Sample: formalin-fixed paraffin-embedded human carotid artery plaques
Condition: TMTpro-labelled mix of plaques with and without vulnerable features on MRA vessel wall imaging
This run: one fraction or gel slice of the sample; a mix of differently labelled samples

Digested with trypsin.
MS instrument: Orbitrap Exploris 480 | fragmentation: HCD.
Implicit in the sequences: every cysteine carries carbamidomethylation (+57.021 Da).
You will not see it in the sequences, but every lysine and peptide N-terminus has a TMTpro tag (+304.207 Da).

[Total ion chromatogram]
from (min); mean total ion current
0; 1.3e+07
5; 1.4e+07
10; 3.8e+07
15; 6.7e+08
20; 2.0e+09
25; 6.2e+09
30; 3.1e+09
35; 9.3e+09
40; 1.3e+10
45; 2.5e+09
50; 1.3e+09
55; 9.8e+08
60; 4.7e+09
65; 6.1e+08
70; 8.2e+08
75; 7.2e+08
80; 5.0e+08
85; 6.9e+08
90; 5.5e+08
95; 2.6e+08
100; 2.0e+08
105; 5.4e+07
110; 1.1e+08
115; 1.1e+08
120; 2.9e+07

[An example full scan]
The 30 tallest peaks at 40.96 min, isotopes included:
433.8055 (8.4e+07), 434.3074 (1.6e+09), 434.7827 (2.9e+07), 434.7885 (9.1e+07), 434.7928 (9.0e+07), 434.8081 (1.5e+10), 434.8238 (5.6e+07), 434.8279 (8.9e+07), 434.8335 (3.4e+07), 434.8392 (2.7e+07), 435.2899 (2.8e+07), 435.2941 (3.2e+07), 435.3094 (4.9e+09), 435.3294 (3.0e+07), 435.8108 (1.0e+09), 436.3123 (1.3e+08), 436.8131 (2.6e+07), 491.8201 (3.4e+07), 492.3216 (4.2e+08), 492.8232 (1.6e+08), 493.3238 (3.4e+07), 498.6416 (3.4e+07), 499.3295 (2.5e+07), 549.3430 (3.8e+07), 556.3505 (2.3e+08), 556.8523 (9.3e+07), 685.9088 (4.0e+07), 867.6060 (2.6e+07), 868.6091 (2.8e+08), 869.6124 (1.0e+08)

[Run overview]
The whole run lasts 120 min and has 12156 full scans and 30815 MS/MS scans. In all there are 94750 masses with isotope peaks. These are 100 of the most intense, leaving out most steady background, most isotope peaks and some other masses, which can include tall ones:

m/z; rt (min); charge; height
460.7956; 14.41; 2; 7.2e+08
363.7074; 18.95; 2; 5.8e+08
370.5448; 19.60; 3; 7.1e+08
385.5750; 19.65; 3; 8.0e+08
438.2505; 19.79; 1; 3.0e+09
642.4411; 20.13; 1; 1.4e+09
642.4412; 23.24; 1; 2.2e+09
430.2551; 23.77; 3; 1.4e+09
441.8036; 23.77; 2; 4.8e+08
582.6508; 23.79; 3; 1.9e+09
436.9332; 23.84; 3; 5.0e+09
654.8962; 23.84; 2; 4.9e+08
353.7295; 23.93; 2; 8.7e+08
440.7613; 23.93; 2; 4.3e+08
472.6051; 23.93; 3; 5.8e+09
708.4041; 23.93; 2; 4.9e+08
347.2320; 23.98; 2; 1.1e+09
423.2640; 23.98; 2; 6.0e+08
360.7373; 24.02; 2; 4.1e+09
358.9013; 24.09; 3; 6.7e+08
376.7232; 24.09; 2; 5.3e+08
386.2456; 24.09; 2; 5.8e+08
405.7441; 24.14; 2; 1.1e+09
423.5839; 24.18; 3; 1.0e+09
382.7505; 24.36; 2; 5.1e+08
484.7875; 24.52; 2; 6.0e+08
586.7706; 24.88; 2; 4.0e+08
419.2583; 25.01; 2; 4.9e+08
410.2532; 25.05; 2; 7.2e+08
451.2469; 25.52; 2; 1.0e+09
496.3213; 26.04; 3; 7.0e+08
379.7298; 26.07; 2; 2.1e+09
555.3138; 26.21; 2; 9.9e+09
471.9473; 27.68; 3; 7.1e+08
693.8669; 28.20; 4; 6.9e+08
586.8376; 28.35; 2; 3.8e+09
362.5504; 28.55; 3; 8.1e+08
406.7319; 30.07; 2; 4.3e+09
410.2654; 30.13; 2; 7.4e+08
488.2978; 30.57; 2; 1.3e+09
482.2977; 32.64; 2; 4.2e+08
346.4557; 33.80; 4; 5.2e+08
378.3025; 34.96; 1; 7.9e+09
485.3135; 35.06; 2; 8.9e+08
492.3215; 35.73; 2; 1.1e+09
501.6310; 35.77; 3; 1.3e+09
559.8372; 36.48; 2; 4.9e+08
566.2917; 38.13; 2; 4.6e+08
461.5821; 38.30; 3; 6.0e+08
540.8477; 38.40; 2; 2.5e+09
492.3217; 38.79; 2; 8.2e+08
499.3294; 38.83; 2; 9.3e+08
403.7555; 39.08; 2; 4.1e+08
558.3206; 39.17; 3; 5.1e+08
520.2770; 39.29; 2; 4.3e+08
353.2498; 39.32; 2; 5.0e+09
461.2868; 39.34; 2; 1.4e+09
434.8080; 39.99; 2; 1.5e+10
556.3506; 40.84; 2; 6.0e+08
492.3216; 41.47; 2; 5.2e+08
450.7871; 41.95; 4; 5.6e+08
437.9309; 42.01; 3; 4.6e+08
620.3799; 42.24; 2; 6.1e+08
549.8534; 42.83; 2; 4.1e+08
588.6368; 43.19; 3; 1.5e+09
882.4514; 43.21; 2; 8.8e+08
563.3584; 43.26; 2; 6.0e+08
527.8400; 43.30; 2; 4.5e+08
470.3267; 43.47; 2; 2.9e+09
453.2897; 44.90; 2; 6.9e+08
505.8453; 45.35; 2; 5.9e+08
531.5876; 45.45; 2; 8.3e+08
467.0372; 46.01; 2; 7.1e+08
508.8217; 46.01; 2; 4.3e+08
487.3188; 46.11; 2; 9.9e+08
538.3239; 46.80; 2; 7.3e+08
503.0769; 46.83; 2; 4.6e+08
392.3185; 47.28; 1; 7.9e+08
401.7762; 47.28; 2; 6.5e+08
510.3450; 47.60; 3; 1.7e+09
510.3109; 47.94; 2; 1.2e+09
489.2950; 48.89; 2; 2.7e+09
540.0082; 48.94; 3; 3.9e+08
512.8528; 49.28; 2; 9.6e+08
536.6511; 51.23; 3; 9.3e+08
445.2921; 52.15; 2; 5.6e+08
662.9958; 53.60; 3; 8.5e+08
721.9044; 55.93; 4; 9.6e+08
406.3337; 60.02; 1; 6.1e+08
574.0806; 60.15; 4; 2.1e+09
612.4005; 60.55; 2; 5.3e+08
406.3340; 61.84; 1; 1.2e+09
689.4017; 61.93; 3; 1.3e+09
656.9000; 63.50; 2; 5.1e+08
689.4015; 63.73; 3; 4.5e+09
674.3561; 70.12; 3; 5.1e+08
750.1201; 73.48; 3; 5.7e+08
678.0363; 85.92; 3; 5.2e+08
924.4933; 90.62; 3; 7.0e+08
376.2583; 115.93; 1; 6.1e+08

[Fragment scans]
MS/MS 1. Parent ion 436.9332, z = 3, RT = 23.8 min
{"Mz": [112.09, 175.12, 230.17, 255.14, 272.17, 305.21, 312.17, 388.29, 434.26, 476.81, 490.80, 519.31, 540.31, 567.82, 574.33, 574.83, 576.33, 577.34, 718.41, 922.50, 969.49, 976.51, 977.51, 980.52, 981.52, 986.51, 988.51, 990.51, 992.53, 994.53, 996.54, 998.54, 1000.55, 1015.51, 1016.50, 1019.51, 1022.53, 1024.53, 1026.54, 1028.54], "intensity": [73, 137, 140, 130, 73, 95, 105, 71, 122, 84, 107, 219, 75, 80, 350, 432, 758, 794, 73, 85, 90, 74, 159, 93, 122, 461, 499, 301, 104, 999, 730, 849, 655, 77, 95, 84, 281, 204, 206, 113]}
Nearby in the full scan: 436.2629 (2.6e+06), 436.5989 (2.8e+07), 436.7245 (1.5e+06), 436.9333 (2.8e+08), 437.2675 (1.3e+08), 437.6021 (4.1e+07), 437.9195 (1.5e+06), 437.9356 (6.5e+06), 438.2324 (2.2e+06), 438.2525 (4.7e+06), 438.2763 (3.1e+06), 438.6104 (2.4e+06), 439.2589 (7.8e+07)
Peaks accounted for: 175.12 y1, 272.17 y2, 434.26 b1, 490.80 b4 2+, 519.31 b5 2+, 255.14 y2-NH3, 312.17 y3-NH3, 112.09 Imm-R-NH3, 305.21 tag ion
Rank 1: EGGKGPR
Reliability: probable
Other candidates: none found

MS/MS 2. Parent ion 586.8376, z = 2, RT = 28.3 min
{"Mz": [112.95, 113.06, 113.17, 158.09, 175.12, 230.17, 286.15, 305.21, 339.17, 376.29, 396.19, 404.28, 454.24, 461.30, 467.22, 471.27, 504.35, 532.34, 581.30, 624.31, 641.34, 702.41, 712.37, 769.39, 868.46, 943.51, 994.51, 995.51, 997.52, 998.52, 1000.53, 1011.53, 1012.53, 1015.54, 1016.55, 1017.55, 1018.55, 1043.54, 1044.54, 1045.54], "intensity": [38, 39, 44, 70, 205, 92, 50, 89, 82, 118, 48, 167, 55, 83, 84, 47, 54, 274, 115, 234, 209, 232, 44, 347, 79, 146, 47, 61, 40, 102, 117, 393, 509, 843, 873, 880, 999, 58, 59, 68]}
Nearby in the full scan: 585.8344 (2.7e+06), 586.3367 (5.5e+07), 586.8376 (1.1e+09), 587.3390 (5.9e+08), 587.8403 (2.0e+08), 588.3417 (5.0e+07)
Peaks accounted for: 175.12 y1, 471.27 y5, 641.34 y7, 712.37 y8, 769.39 y9, 404.28 b1, 461.30 b2, 532.34 b3, 702.41 b5, 158.09 y1-NH3, 286.15 y3-NH3, 454.24 y5-NH3, 624.31 y7-NH3, 376.29 a1, 504.35 a3, 339.17 internal AP(ox)GP, 396.19 internal P(ox)GPAG, 467.22 internal P(ox)GPAGA, 305.21 tag ion
Rank 1: VGAP(ox)GPAGAR
Reliability: likely
Other candidates: none found

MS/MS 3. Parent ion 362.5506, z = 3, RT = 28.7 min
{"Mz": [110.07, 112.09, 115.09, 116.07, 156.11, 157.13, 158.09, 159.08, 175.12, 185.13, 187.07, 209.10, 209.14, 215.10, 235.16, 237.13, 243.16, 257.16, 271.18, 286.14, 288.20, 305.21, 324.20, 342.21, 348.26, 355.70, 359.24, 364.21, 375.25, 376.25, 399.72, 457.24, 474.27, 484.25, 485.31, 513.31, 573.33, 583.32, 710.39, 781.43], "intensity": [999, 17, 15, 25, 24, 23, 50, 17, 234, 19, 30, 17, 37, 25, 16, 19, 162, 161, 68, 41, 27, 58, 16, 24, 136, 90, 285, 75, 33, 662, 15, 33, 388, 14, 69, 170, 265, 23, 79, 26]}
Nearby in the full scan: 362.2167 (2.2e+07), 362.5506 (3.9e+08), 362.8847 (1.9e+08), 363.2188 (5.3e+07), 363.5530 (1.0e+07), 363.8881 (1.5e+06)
Peaks accounted for: 175.12 y1, 288.20 y2, 359.24 y3, 474.27 y4, 573.33 y5, 710.39 y6, 355.70 y6 2+, 376.25 b1, 513.31 b2, 257.16 b2 2+, 364.21 b4 2+, 399.72 b5 2+, 158.09 y1-NH3, 271.18 y2-NH3, 342.21 y3-NH3, 457.24 y4-NH3, 348.26 a1, 485.31 a2, 157.13 internal AL-CO, 159.08 internal DA-CO, 185.13 internal AL, 187.07 internal DA, 209.14 internal HV-CO, 215.10 internal VD, 237.13 internal HV, 286.14 internal VDA, 110.07 Imm-H, 112.09 Imm-R-NH3, 305.21 tag ion
Rank 1: AHVDALR
Reliability: confident
Other candidates: none found

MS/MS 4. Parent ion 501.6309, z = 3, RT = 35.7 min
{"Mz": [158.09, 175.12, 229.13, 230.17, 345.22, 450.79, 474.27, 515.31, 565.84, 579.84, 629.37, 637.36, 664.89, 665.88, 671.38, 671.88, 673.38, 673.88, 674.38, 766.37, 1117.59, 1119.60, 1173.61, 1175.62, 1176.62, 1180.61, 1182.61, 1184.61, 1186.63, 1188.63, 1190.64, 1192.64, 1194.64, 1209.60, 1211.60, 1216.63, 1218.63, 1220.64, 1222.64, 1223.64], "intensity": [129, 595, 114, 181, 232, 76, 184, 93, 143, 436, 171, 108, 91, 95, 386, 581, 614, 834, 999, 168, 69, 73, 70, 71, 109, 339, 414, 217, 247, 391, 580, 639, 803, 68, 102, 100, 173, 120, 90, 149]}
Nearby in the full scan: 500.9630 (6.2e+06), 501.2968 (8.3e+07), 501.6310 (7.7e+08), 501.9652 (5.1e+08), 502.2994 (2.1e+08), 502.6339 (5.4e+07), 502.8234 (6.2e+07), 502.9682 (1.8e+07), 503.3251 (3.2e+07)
Peaks accounted for: 175.12 y1, 345.22 y3, 474.27 y4, 766.37 y6, 450.79 b2 2+, 515.31 b3 2+, 579.84 b4 2+, 629.37 b5 2+, 664.89 b6 2+, 158.09 y1-NH3, 229.13 y2-NH3
Rank 1: KYEEVAR
Reliability: confident
Other candidates: none found

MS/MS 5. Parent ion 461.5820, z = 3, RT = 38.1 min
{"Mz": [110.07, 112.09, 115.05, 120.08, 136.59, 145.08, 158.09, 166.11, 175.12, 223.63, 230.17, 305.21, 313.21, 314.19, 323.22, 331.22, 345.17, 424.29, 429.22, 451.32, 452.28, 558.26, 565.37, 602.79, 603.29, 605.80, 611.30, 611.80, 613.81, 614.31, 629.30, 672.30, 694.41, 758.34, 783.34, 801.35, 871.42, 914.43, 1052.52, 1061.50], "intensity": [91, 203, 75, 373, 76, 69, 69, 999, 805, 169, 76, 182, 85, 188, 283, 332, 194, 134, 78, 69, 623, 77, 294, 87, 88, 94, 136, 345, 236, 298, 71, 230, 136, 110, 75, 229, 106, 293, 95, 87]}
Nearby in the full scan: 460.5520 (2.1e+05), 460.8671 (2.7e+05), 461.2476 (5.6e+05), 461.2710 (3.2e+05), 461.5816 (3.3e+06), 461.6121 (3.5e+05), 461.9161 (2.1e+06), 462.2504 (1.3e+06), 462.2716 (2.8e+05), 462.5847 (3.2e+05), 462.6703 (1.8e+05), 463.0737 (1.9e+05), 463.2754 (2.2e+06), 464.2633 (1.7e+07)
Peaks accounted for: 175.12 y1, 331.22 y2, 166.11 y2 2+, 223.63 y3 2+, 345.17 y5 2+, 452.28 b1, 565.37 b2, 694.41 b3, 1052.52 b6, 158.09 y1-NH3, 313.21 y2-H2O, 314.19 y2-NH3, 429.22 y3-NH3, 558.26 y4-NH3, 672.30 y5-NH3, 801.35 y6-NH3, 914.43 y7-NH3, 424.29 a1, 112.09 Imm-R-NH3, 120.08 Imm-F, 305.21 tag ion
Rank 1: FLENEDRR
Reliability: confident
Other candidates: none found

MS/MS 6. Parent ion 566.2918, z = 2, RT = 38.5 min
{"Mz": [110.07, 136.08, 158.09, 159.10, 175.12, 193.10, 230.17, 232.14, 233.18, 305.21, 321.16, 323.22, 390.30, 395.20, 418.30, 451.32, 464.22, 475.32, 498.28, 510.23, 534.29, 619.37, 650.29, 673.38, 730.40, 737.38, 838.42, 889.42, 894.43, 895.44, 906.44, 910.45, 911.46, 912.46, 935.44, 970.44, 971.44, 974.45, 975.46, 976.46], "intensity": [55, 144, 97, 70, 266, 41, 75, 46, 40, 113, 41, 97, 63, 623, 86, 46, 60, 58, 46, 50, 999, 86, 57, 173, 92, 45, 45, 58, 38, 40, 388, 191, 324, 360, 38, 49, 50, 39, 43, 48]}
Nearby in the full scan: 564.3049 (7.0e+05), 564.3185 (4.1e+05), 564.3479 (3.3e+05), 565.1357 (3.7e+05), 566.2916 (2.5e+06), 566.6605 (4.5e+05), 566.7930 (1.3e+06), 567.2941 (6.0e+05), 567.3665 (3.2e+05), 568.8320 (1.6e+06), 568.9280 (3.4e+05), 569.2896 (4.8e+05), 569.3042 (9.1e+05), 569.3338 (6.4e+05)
Peaks accounted for: 175.12 y1, 395.20 y3, 510.23 y4, 418.30 b1, 475.32 b2, 737.38 b4, 158.09 y1-NH3, 321.16 y2-NH3, 650.29 y6-CH4SO, 673.38 b4-CH4SO, 730.40 b5-CH4SO, 390.30 a1, 534.29 parent-CH4SO 2+, 136.08 Imm-Y, 305.21 tag ion
Rank 1: LGM(ox)DGYR
Reliability: confident
Other candidates: none found

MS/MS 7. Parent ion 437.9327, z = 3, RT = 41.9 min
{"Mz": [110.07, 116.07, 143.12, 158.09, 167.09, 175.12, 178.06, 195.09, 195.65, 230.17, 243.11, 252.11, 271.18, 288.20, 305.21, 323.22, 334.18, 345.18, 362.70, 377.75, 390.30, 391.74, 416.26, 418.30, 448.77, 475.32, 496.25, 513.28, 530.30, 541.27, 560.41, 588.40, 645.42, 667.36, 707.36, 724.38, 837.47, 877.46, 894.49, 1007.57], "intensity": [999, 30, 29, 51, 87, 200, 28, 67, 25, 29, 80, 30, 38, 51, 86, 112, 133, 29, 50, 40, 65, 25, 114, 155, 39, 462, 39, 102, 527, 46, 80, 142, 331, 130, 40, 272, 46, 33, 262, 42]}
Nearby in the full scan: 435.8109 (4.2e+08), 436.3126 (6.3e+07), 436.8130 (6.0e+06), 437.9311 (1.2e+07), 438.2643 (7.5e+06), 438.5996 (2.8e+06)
Peaks accounted for: 175.12 y1, 288.20 y2, 416.26 y3, 530.30 y4, 667.36 y5, 334.18 y5 2+, 724.38 y6, 362.70 y6 2+, 837.47 y7, 894.49 y8, 418.30 b1, 475.32 b2, 588.40 b3, 645.42 b4, 391.74 b5 2+, 448.77 b6 2+, 158.09 y1-NH3, 271.18 y2-NH3, 513.28 y4-NH3, 707.36 y6-NH3, 877.46 y8-NH3, 390.30 a1, 560.41 a3, 167.09 internal GH-CO, 195.09 internal GH, 243.11 internal NQ, 252.11 internal HN, 110.07 Imm-H, 305.21 tag ion
Rank 1: LGLGHNQIR
Reliability: confident
Other candidates: none found

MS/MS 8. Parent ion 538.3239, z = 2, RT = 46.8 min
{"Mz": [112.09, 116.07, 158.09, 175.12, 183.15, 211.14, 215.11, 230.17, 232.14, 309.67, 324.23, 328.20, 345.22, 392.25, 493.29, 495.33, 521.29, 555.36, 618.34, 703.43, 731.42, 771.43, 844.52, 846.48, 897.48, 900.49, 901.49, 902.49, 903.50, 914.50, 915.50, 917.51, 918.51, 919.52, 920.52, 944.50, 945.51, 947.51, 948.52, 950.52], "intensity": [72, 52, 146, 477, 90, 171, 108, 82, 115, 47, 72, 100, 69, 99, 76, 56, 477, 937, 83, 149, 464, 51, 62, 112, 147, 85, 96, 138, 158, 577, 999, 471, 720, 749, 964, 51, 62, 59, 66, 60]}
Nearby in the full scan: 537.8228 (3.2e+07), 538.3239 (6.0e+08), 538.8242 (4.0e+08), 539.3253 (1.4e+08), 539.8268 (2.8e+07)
Peaks accounted for: 175.12 y1, 232.14 y2, 345.22 y3, 555.36 y5, 392.25 b1, 521.29 b2, 618.34 b3, 731.42 b4, 158.09 y1-NH3, 215.11 y2-NH3, 328.20 y3-NH3, 493.29 a2, 703.43 a4, 324.23 internal PLI, 112.09 Imm-R-NH3
Rank 1: SEPLIGR
Reliability: confident
Other candidates: none found

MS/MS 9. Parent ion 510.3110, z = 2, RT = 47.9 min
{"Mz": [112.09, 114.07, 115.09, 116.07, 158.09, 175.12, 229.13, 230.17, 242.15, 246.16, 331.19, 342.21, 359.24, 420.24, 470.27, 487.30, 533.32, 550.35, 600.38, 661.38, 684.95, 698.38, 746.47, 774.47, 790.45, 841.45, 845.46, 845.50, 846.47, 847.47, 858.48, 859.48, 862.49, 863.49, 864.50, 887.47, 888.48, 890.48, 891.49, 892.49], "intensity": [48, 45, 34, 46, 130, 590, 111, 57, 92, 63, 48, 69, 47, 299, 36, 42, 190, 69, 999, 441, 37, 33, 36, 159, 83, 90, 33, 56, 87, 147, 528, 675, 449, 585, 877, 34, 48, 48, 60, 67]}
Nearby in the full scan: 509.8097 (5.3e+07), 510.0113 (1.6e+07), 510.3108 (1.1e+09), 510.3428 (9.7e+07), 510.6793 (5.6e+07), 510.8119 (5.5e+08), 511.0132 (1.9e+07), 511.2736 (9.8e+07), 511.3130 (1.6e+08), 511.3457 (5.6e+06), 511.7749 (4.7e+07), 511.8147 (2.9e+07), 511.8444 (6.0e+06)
Peaks accounted for: 175.12 y1, 246.16 y2, 359.24 y3, 487.30 y5, 600.38 y6, 420.24 b1, 533.32 b2, 661.38 b4, 774.47 b5, 845.50 b6, 158.09 y1-NH3, 229.13 y2-NH3, 342.21 y3-NH3, 470.27 y5-NH3, 746.47 a5, 242.15 internal IGA, 112.09 Imm-R-NH3
Rank 1: DIGAIAR
Reliability: possible
Other candidates: DLGALAR (possible)

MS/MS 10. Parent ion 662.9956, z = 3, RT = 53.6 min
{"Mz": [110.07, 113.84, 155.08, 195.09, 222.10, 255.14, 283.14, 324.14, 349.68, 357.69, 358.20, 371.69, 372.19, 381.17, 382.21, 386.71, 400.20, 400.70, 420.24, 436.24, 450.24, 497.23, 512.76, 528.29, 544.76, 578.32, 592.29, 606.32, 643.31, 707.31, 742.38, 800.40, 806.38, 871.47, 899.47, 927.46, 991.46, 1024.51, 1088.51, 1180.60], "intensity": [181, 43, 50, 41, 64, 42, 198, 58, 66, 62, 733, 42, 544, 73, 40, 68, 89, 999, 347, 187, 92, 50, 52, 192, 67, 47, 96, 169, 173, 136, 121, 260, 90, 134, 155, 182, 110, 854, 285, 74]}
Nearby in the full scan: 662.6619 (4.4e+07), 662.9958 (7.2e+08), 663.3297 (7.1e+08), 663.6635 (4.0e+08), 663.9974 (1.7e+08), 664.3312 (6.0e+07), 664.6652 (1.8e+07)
Peaks accounted for: 592.29 y6, 707.31 y7, 806.38 y8, 991.46 y10, 1088.51 y11, 544.76 y11 2+, 420.24 b1, 606.32 b2, 372.19 b3 2+, 800.40 b4, 400.70 b4 2+, 899.47 b5, 450.24 b5 2+, 528.29 y6-CH4SO, 643.31 y7-CH4SO, 742.38 y8-CH4SO, 927.46 y10-CH4SO, 1024.51 y11-CH4SO, 512.76 y11-CH4SO 2+, 1180.60 y13-CH4SO, 578.32 a2, 871.47 a5, 155.08 internal PG, 195.09 internal HG, 283.14 internal PGQ, 324.14 internal WH, 381.17 internal WHG, 382.21 internal VPGQ, 497.23 internal PGQVD, 110.07 Imm-H
Rank 1: DWHGVPGQVDAAM(ox)AGR
Reliability: confident
Other candidates: none found

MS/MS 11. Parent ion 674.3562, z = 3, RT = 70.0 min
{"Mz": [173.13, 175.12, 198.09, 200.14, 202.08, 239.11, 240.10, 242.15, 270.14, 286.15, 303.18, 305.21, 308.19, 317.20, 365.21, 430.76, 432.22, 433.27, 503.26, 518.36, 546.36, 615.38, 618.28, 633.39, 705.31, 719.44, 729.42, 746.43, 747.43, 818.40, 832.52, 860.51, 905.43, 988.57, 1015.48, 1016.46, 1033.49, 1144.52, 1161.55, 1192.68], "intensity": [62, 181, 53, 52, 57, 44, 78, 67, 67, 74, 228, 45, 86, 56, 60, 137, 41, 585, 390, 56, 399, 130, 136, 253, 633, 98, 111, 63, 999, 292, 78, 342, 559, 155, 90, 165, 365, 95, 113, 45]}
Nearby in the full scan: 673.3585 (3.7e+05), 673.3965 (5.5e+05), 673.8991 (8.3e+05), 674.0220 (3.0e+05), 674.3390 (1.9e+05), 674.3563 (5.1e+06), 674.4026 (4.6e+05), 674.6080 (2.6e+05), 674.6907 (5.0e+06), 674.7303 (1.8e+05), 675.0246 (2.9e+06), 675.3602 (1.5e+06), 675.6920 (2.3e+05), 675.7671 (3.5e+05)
Peaks accounted for: 175.12 y1, 303.18 y2, 432.22 y3, 503.26 y4, 618.28 y5, 705.31 y6, 818.40 y7, 905.43 y8, 1033.49 y9, 1161.55 y10, 433.27 b1, 546.36 b2, 633.39 b3, 747.43 b4, 860.51 b5, 988.57 b6, 286.15 y2-NH3, 1015.48 y9-H2O, 1016.46 y9-NH3, 1144.52 y10-NH3, 615.38 b3-H2O, 729.42 b4-H2O, 518.36 a2, 719.44 a4, 832.52 a5, 202.08 internal SN, 242.15 internal LQ, 305.21 tag ion
Rank 1: QISNLQQSISDAEQR
Reliability: confident
Other candidates: none found

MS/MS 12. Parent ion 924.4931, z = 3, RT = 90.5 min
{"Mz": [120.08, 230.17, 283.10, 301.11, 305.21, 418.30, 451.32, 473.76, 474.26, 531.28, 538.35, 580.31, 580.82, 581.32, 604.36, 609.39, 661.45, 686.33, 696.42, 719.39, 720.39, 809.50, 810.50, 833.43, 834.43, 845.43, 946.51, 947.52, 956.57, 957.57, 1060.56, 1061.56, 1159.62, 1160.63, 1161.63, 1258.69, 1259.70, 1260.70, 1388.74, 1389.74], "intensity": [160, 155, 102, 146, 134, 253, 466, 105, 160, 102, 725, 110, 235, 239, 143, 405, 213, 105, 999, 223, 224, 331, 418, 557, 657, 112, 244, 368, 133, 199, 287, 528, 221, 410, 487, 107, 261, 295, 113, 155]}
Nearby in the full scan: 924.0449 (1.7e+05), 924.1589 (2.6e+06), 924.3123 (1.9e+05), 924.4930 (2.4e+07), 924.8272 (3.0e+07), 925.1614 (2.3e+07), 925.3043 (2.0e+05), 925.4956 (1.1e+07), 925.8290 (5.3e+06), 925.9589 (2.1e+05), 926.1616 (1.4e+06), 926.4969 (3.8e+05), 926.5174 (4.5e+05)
Peaks accounted for: 451.32 y1, 538.35 y2, 609.39 y3, 696.42 y4, 809.50 y5, 956.57 y6, 418.30 b1, 604.36 b3, 719.39 b4, 833.43 b5, 946.51 b6, 1060.56 b7, 1159.62 b8, 1258.69 b9, 283.10 internal EGN-H2O, 301.11 internal EGN, 120.08 Imm-F, 305.21 tag ion
Rank 1: LGEDNINVVEGNEQFISASK
Reliability: confident
Other candidates: none found

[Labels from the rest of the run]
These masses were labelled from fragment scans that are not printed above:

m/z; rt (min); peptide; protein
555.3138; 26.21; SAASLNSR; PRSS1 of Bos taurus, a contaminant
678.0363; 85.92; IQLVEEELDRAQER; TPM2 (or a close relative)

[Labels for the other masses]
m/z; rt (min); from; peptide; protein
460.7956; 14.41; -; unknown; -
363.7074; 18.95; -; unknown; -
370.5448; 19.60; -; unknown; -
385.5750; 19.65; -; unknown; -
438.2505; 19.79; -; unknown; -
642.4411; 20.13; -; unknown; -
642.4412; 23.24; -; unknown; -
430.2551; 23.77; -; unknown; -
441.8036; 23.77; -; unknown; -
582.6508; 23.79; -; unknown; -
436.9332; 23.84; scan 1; EGGKGPR; COL1A1 (or a close relative)
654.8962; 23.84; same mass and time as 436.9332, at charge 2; EGGKGPR; COL1A1 (or a close relative)
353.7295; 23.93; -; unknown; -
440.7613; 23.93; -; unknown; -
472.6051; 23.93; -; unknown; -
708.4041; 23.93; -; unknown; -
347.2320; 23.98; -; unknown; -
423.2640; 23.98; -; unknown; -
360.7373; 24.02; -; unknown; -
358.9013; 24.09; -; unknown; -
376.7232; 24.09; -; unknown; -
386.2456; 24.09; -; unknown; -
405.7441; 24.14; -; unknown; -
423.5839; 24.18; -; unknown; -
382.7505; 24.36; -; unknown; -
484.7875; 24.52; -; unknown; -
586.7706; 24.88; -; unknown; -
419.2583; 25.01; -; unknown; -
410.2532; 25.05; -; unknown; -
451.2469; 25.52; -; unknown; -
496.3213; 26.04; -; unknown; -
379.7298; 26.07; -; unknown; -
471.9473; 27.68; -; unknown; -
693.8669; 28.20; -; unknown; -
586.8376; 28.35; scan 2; VGAP(ox)GPAGAR (uncertain); COL1A2, if the peptide is right
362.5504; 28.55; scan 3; AHVDALR; APOA1
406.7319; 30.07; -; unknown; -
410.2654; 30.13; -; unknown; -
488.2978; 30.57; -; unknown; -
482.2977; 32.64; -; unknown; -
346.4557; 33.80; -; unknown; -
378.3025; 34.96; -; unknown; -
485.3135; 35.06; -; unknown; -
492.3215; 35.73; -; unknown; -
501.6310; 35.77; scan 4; KYEEVAR; TPM2 (or a close relative)
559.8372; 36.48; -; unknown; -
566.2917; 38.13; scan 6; LGM(ox)DGYR; LYZ
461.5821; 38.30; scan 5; FLENEDRR; SERPINA1
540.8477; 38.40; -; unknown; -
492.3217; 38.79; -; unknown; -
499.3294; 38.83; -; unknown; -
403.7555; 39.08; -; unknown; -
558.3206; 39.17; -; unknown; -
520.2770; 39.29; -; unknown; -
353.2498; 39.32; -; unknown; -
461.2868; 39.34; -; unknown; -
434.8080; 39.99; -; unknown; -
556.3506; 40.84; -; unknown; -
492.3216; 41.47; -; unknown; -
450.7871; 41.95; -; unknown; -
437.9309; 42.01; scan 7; LGLGHNQIR; BGN
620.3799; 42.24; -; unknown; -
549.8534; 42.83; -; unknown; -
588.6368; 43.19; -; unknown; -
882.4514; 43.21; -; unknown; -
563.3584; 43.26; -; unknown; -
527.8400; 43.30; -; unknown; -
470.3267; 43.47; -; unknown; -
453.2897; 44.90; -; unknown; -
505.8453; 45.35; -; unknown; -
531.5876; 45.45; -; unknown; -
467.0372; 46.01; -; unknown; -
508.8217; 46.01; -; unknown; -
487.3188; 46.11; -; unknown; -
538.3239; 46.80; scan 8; SEPLIGR; FN1
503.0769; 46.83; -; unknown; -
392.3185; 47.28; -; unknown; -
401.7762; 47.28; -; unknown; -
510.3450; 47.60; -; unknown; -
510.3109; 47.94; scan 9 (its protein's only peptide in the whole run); DIGAIAR (I or L uncertain); CXCR3 (or a close relative) (rests on one peptide)
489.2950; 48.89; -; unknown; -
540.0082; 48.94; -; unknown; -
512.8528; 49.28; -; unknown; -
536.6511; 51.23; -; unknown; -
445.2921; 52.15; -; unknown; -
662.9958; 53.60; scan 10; DWHGVPGQVDAAM(ox)AGR; VTN
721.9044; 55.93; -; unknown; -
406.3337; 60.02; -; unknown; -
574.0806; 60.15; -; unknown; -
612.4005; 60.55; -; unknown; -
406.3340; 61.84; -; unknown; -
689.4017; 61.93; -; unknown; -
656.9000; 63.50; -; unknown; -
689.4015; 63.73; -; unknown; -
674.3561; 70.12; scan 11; QISNLQQSISDAEQR; KRT1 (or a close relative), a contaminant
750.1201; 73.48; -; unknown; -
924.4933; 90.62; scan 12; LGEDNINVVEGNEQFISASK; PRSS1 of Bos taurus, a contaminant
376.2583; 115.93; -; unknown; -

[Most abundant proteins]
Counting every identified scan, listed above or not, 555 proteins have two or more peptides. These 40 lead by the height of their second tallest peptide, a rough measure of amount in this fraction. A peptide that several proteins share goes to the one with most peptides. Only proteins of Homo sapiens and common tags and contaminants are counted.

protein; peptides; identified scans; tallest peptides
Serine protease 1 (PRSS1, P00760, Bos taurus), a common contaminant; 13; 126; 9.9e+09 7.0e+08 2.5e+08
Tropomyosin beta chain (TPM2, P07951); 22; 38; 1.3e+09 5.2e+08 1.2e+08
Apolipoprotein E (APOE, P02649); 15; 20; 3.0e+08 2.6e+08 2.8e+07
Myosin-11 (MYH11, P35749); 53; 72; 2.9e+08 1.7e+08 1.4e+08
Actin, cytoplasmic 2 (ACTG1, P63261) (or a close relative); 22; 42; 1.5e+08 1.3e+08 3.4e+07
Fibronectin (FN1, P02751); 56; 99; 7.3e+08 1.2e+08 8.7e+07
Albumin (ALB, P02768); 50; 88; 1.5e+08 1.2e+08 1.0e+08
Keratin, type II cytoskeletal 1 (KRT1, P04264), a common contaminant; 25; 35; 5.1e+08 1.2e+08 2.0e+07
Vitronectin (VTN, P04004); 16; 33; 8.5e+08 1.2e+08 1.0e+08
Keratin, type I cytoskeletal 10 (KRT10, P13645), a common contaminant; 24; 32; 1.9e+08 1.0e+08 2.4e+07
Prelamin-A/C (LMNA, P02545); 17; 24; 2.3e+08 1.0e+08 3.5e+07
Collagen alpha-3(VI) chain (COL6A3, P12111); 58; 71; 8.7e+07 7.5e+07 5.0e+07
Clusterin (CLU, P10909); 16; 22; 9.7e+07 6.1e+07 2.5e+07
Vimentin (VIM, P08670); 37; 64; 3.9e+08 5.8e+07 4.5e+07
Complement C3 (C3, P01024); 40; 53; 6.6e+07 5.8e+07 4.8e+07
Collagen alpha-1(I) chain (COL1A1, P02452); 34; 41; 5.0e+09 5.3e+07 3.0e+07
Complement C4-A (C4A, P0C0L4) (or a close relative); 16; 22; 5.5e+07 5.3e+07 1.9e+07
Myosin-10 (MYH10, P35580); 39; 45; 7.4e+07 5.2e+07 2.0e+07
Collagen alpha-1(III) chain (COL3A1, P02461); 17; 25; 7.3e+07 5.2e+07 3.7e+07
Annexin A1 (ANXA1, P04083); 6; 9; 1.4e+08 4.7e+07 3.9e+05
Immunoglobulin heavy constant mu (IGHM, P01871); 11; 16; 1.7e+08 4.3e+07 1.4e+07
Fibrinogen alpha chain (FGA, P02671); 35; 60; 1.4e+08 4.2e+07 3.6e+07
Serum amyloid P-component (APCS, P02743); 8; 13; 1.1e+08 4.1e+07 9.2e+06
Myosin-9 (MYH9, P35579); 37; 46; 4.7e+07 4.0e+07 2.8e+07
Keratin, type II cytoskeletal 2 epidermal (KRT2, P35908), a common contaminant; 13; 18; 8.8e+07 4.0e+07 1.9e+07
Fructose-bisphosphate aldolase A (ALDOA, P04075); 7; 8; 8.2e+07 4.0e+07 2.2e+06
Filamin-A (FLNA, P21333); 36; 44; 4.3e+07 3.9e+07 2.0e+07
Collagen alpha-2(I) chain (COL1A2, P08123); 23; 29; 3.8e+09 3.9e+07 3.1e+07
Serum amyloid A-4 protein (SAA4, P35542); 4; 9; 8.2e+07 3.8e+07 2.6e+07
Apolipoprotein B-100 (APOB, P04114); 80; 96; 1.2e+08 3.5e+07 3.0e+07
Basement membrane-specific heparan sulfate proteoglycan core protein (HSPG2, P98160); 39; 43; 3.9e+07 3.1e+07 2.7e+07
Fibrinogen beta chain (FGB, P02675); 32; 43; 2.6e+08 3.1e+07 2.1e+07
Immunoglobulin gamma-1 heavy chain (P0DOX5); 20; 34; 1.7e+08 3.0e+07 1.9e+07
Fibrillin-1 (FBN1, P35555); 14; 18; 4.8e+07 3.0e+07 1.6e+07
Phosphoglycerate kinase 1 (PGK1, P00558); 6; 10; 6.1e+07 2.9e+07 1.7e+06
Keratin, type I cytoskeletal 9 (KRT9, P35527), a common contaminant; 28; 40; 9.2e+07 2.8e+07 1.5e+07
Transgelin (TAGLN, Q01995); 16; 30; 3.3e+07 2.5e+07 2.1e+07
Caldesmon (CALD1, Q05682); 22; 26; 3.5e+07 2.4e+07 2.2e+07
Collagen alpha-1(XII) chain (COL12A1, Q99715); 16; 19; 4.8e+07 2.3e+07 1.2e+07
Elongation factor 1-alpha 1 (EEF1A1, P68104) (or a close relative); 6; 7; 1.4e+08 2.2e+07 6.2e+06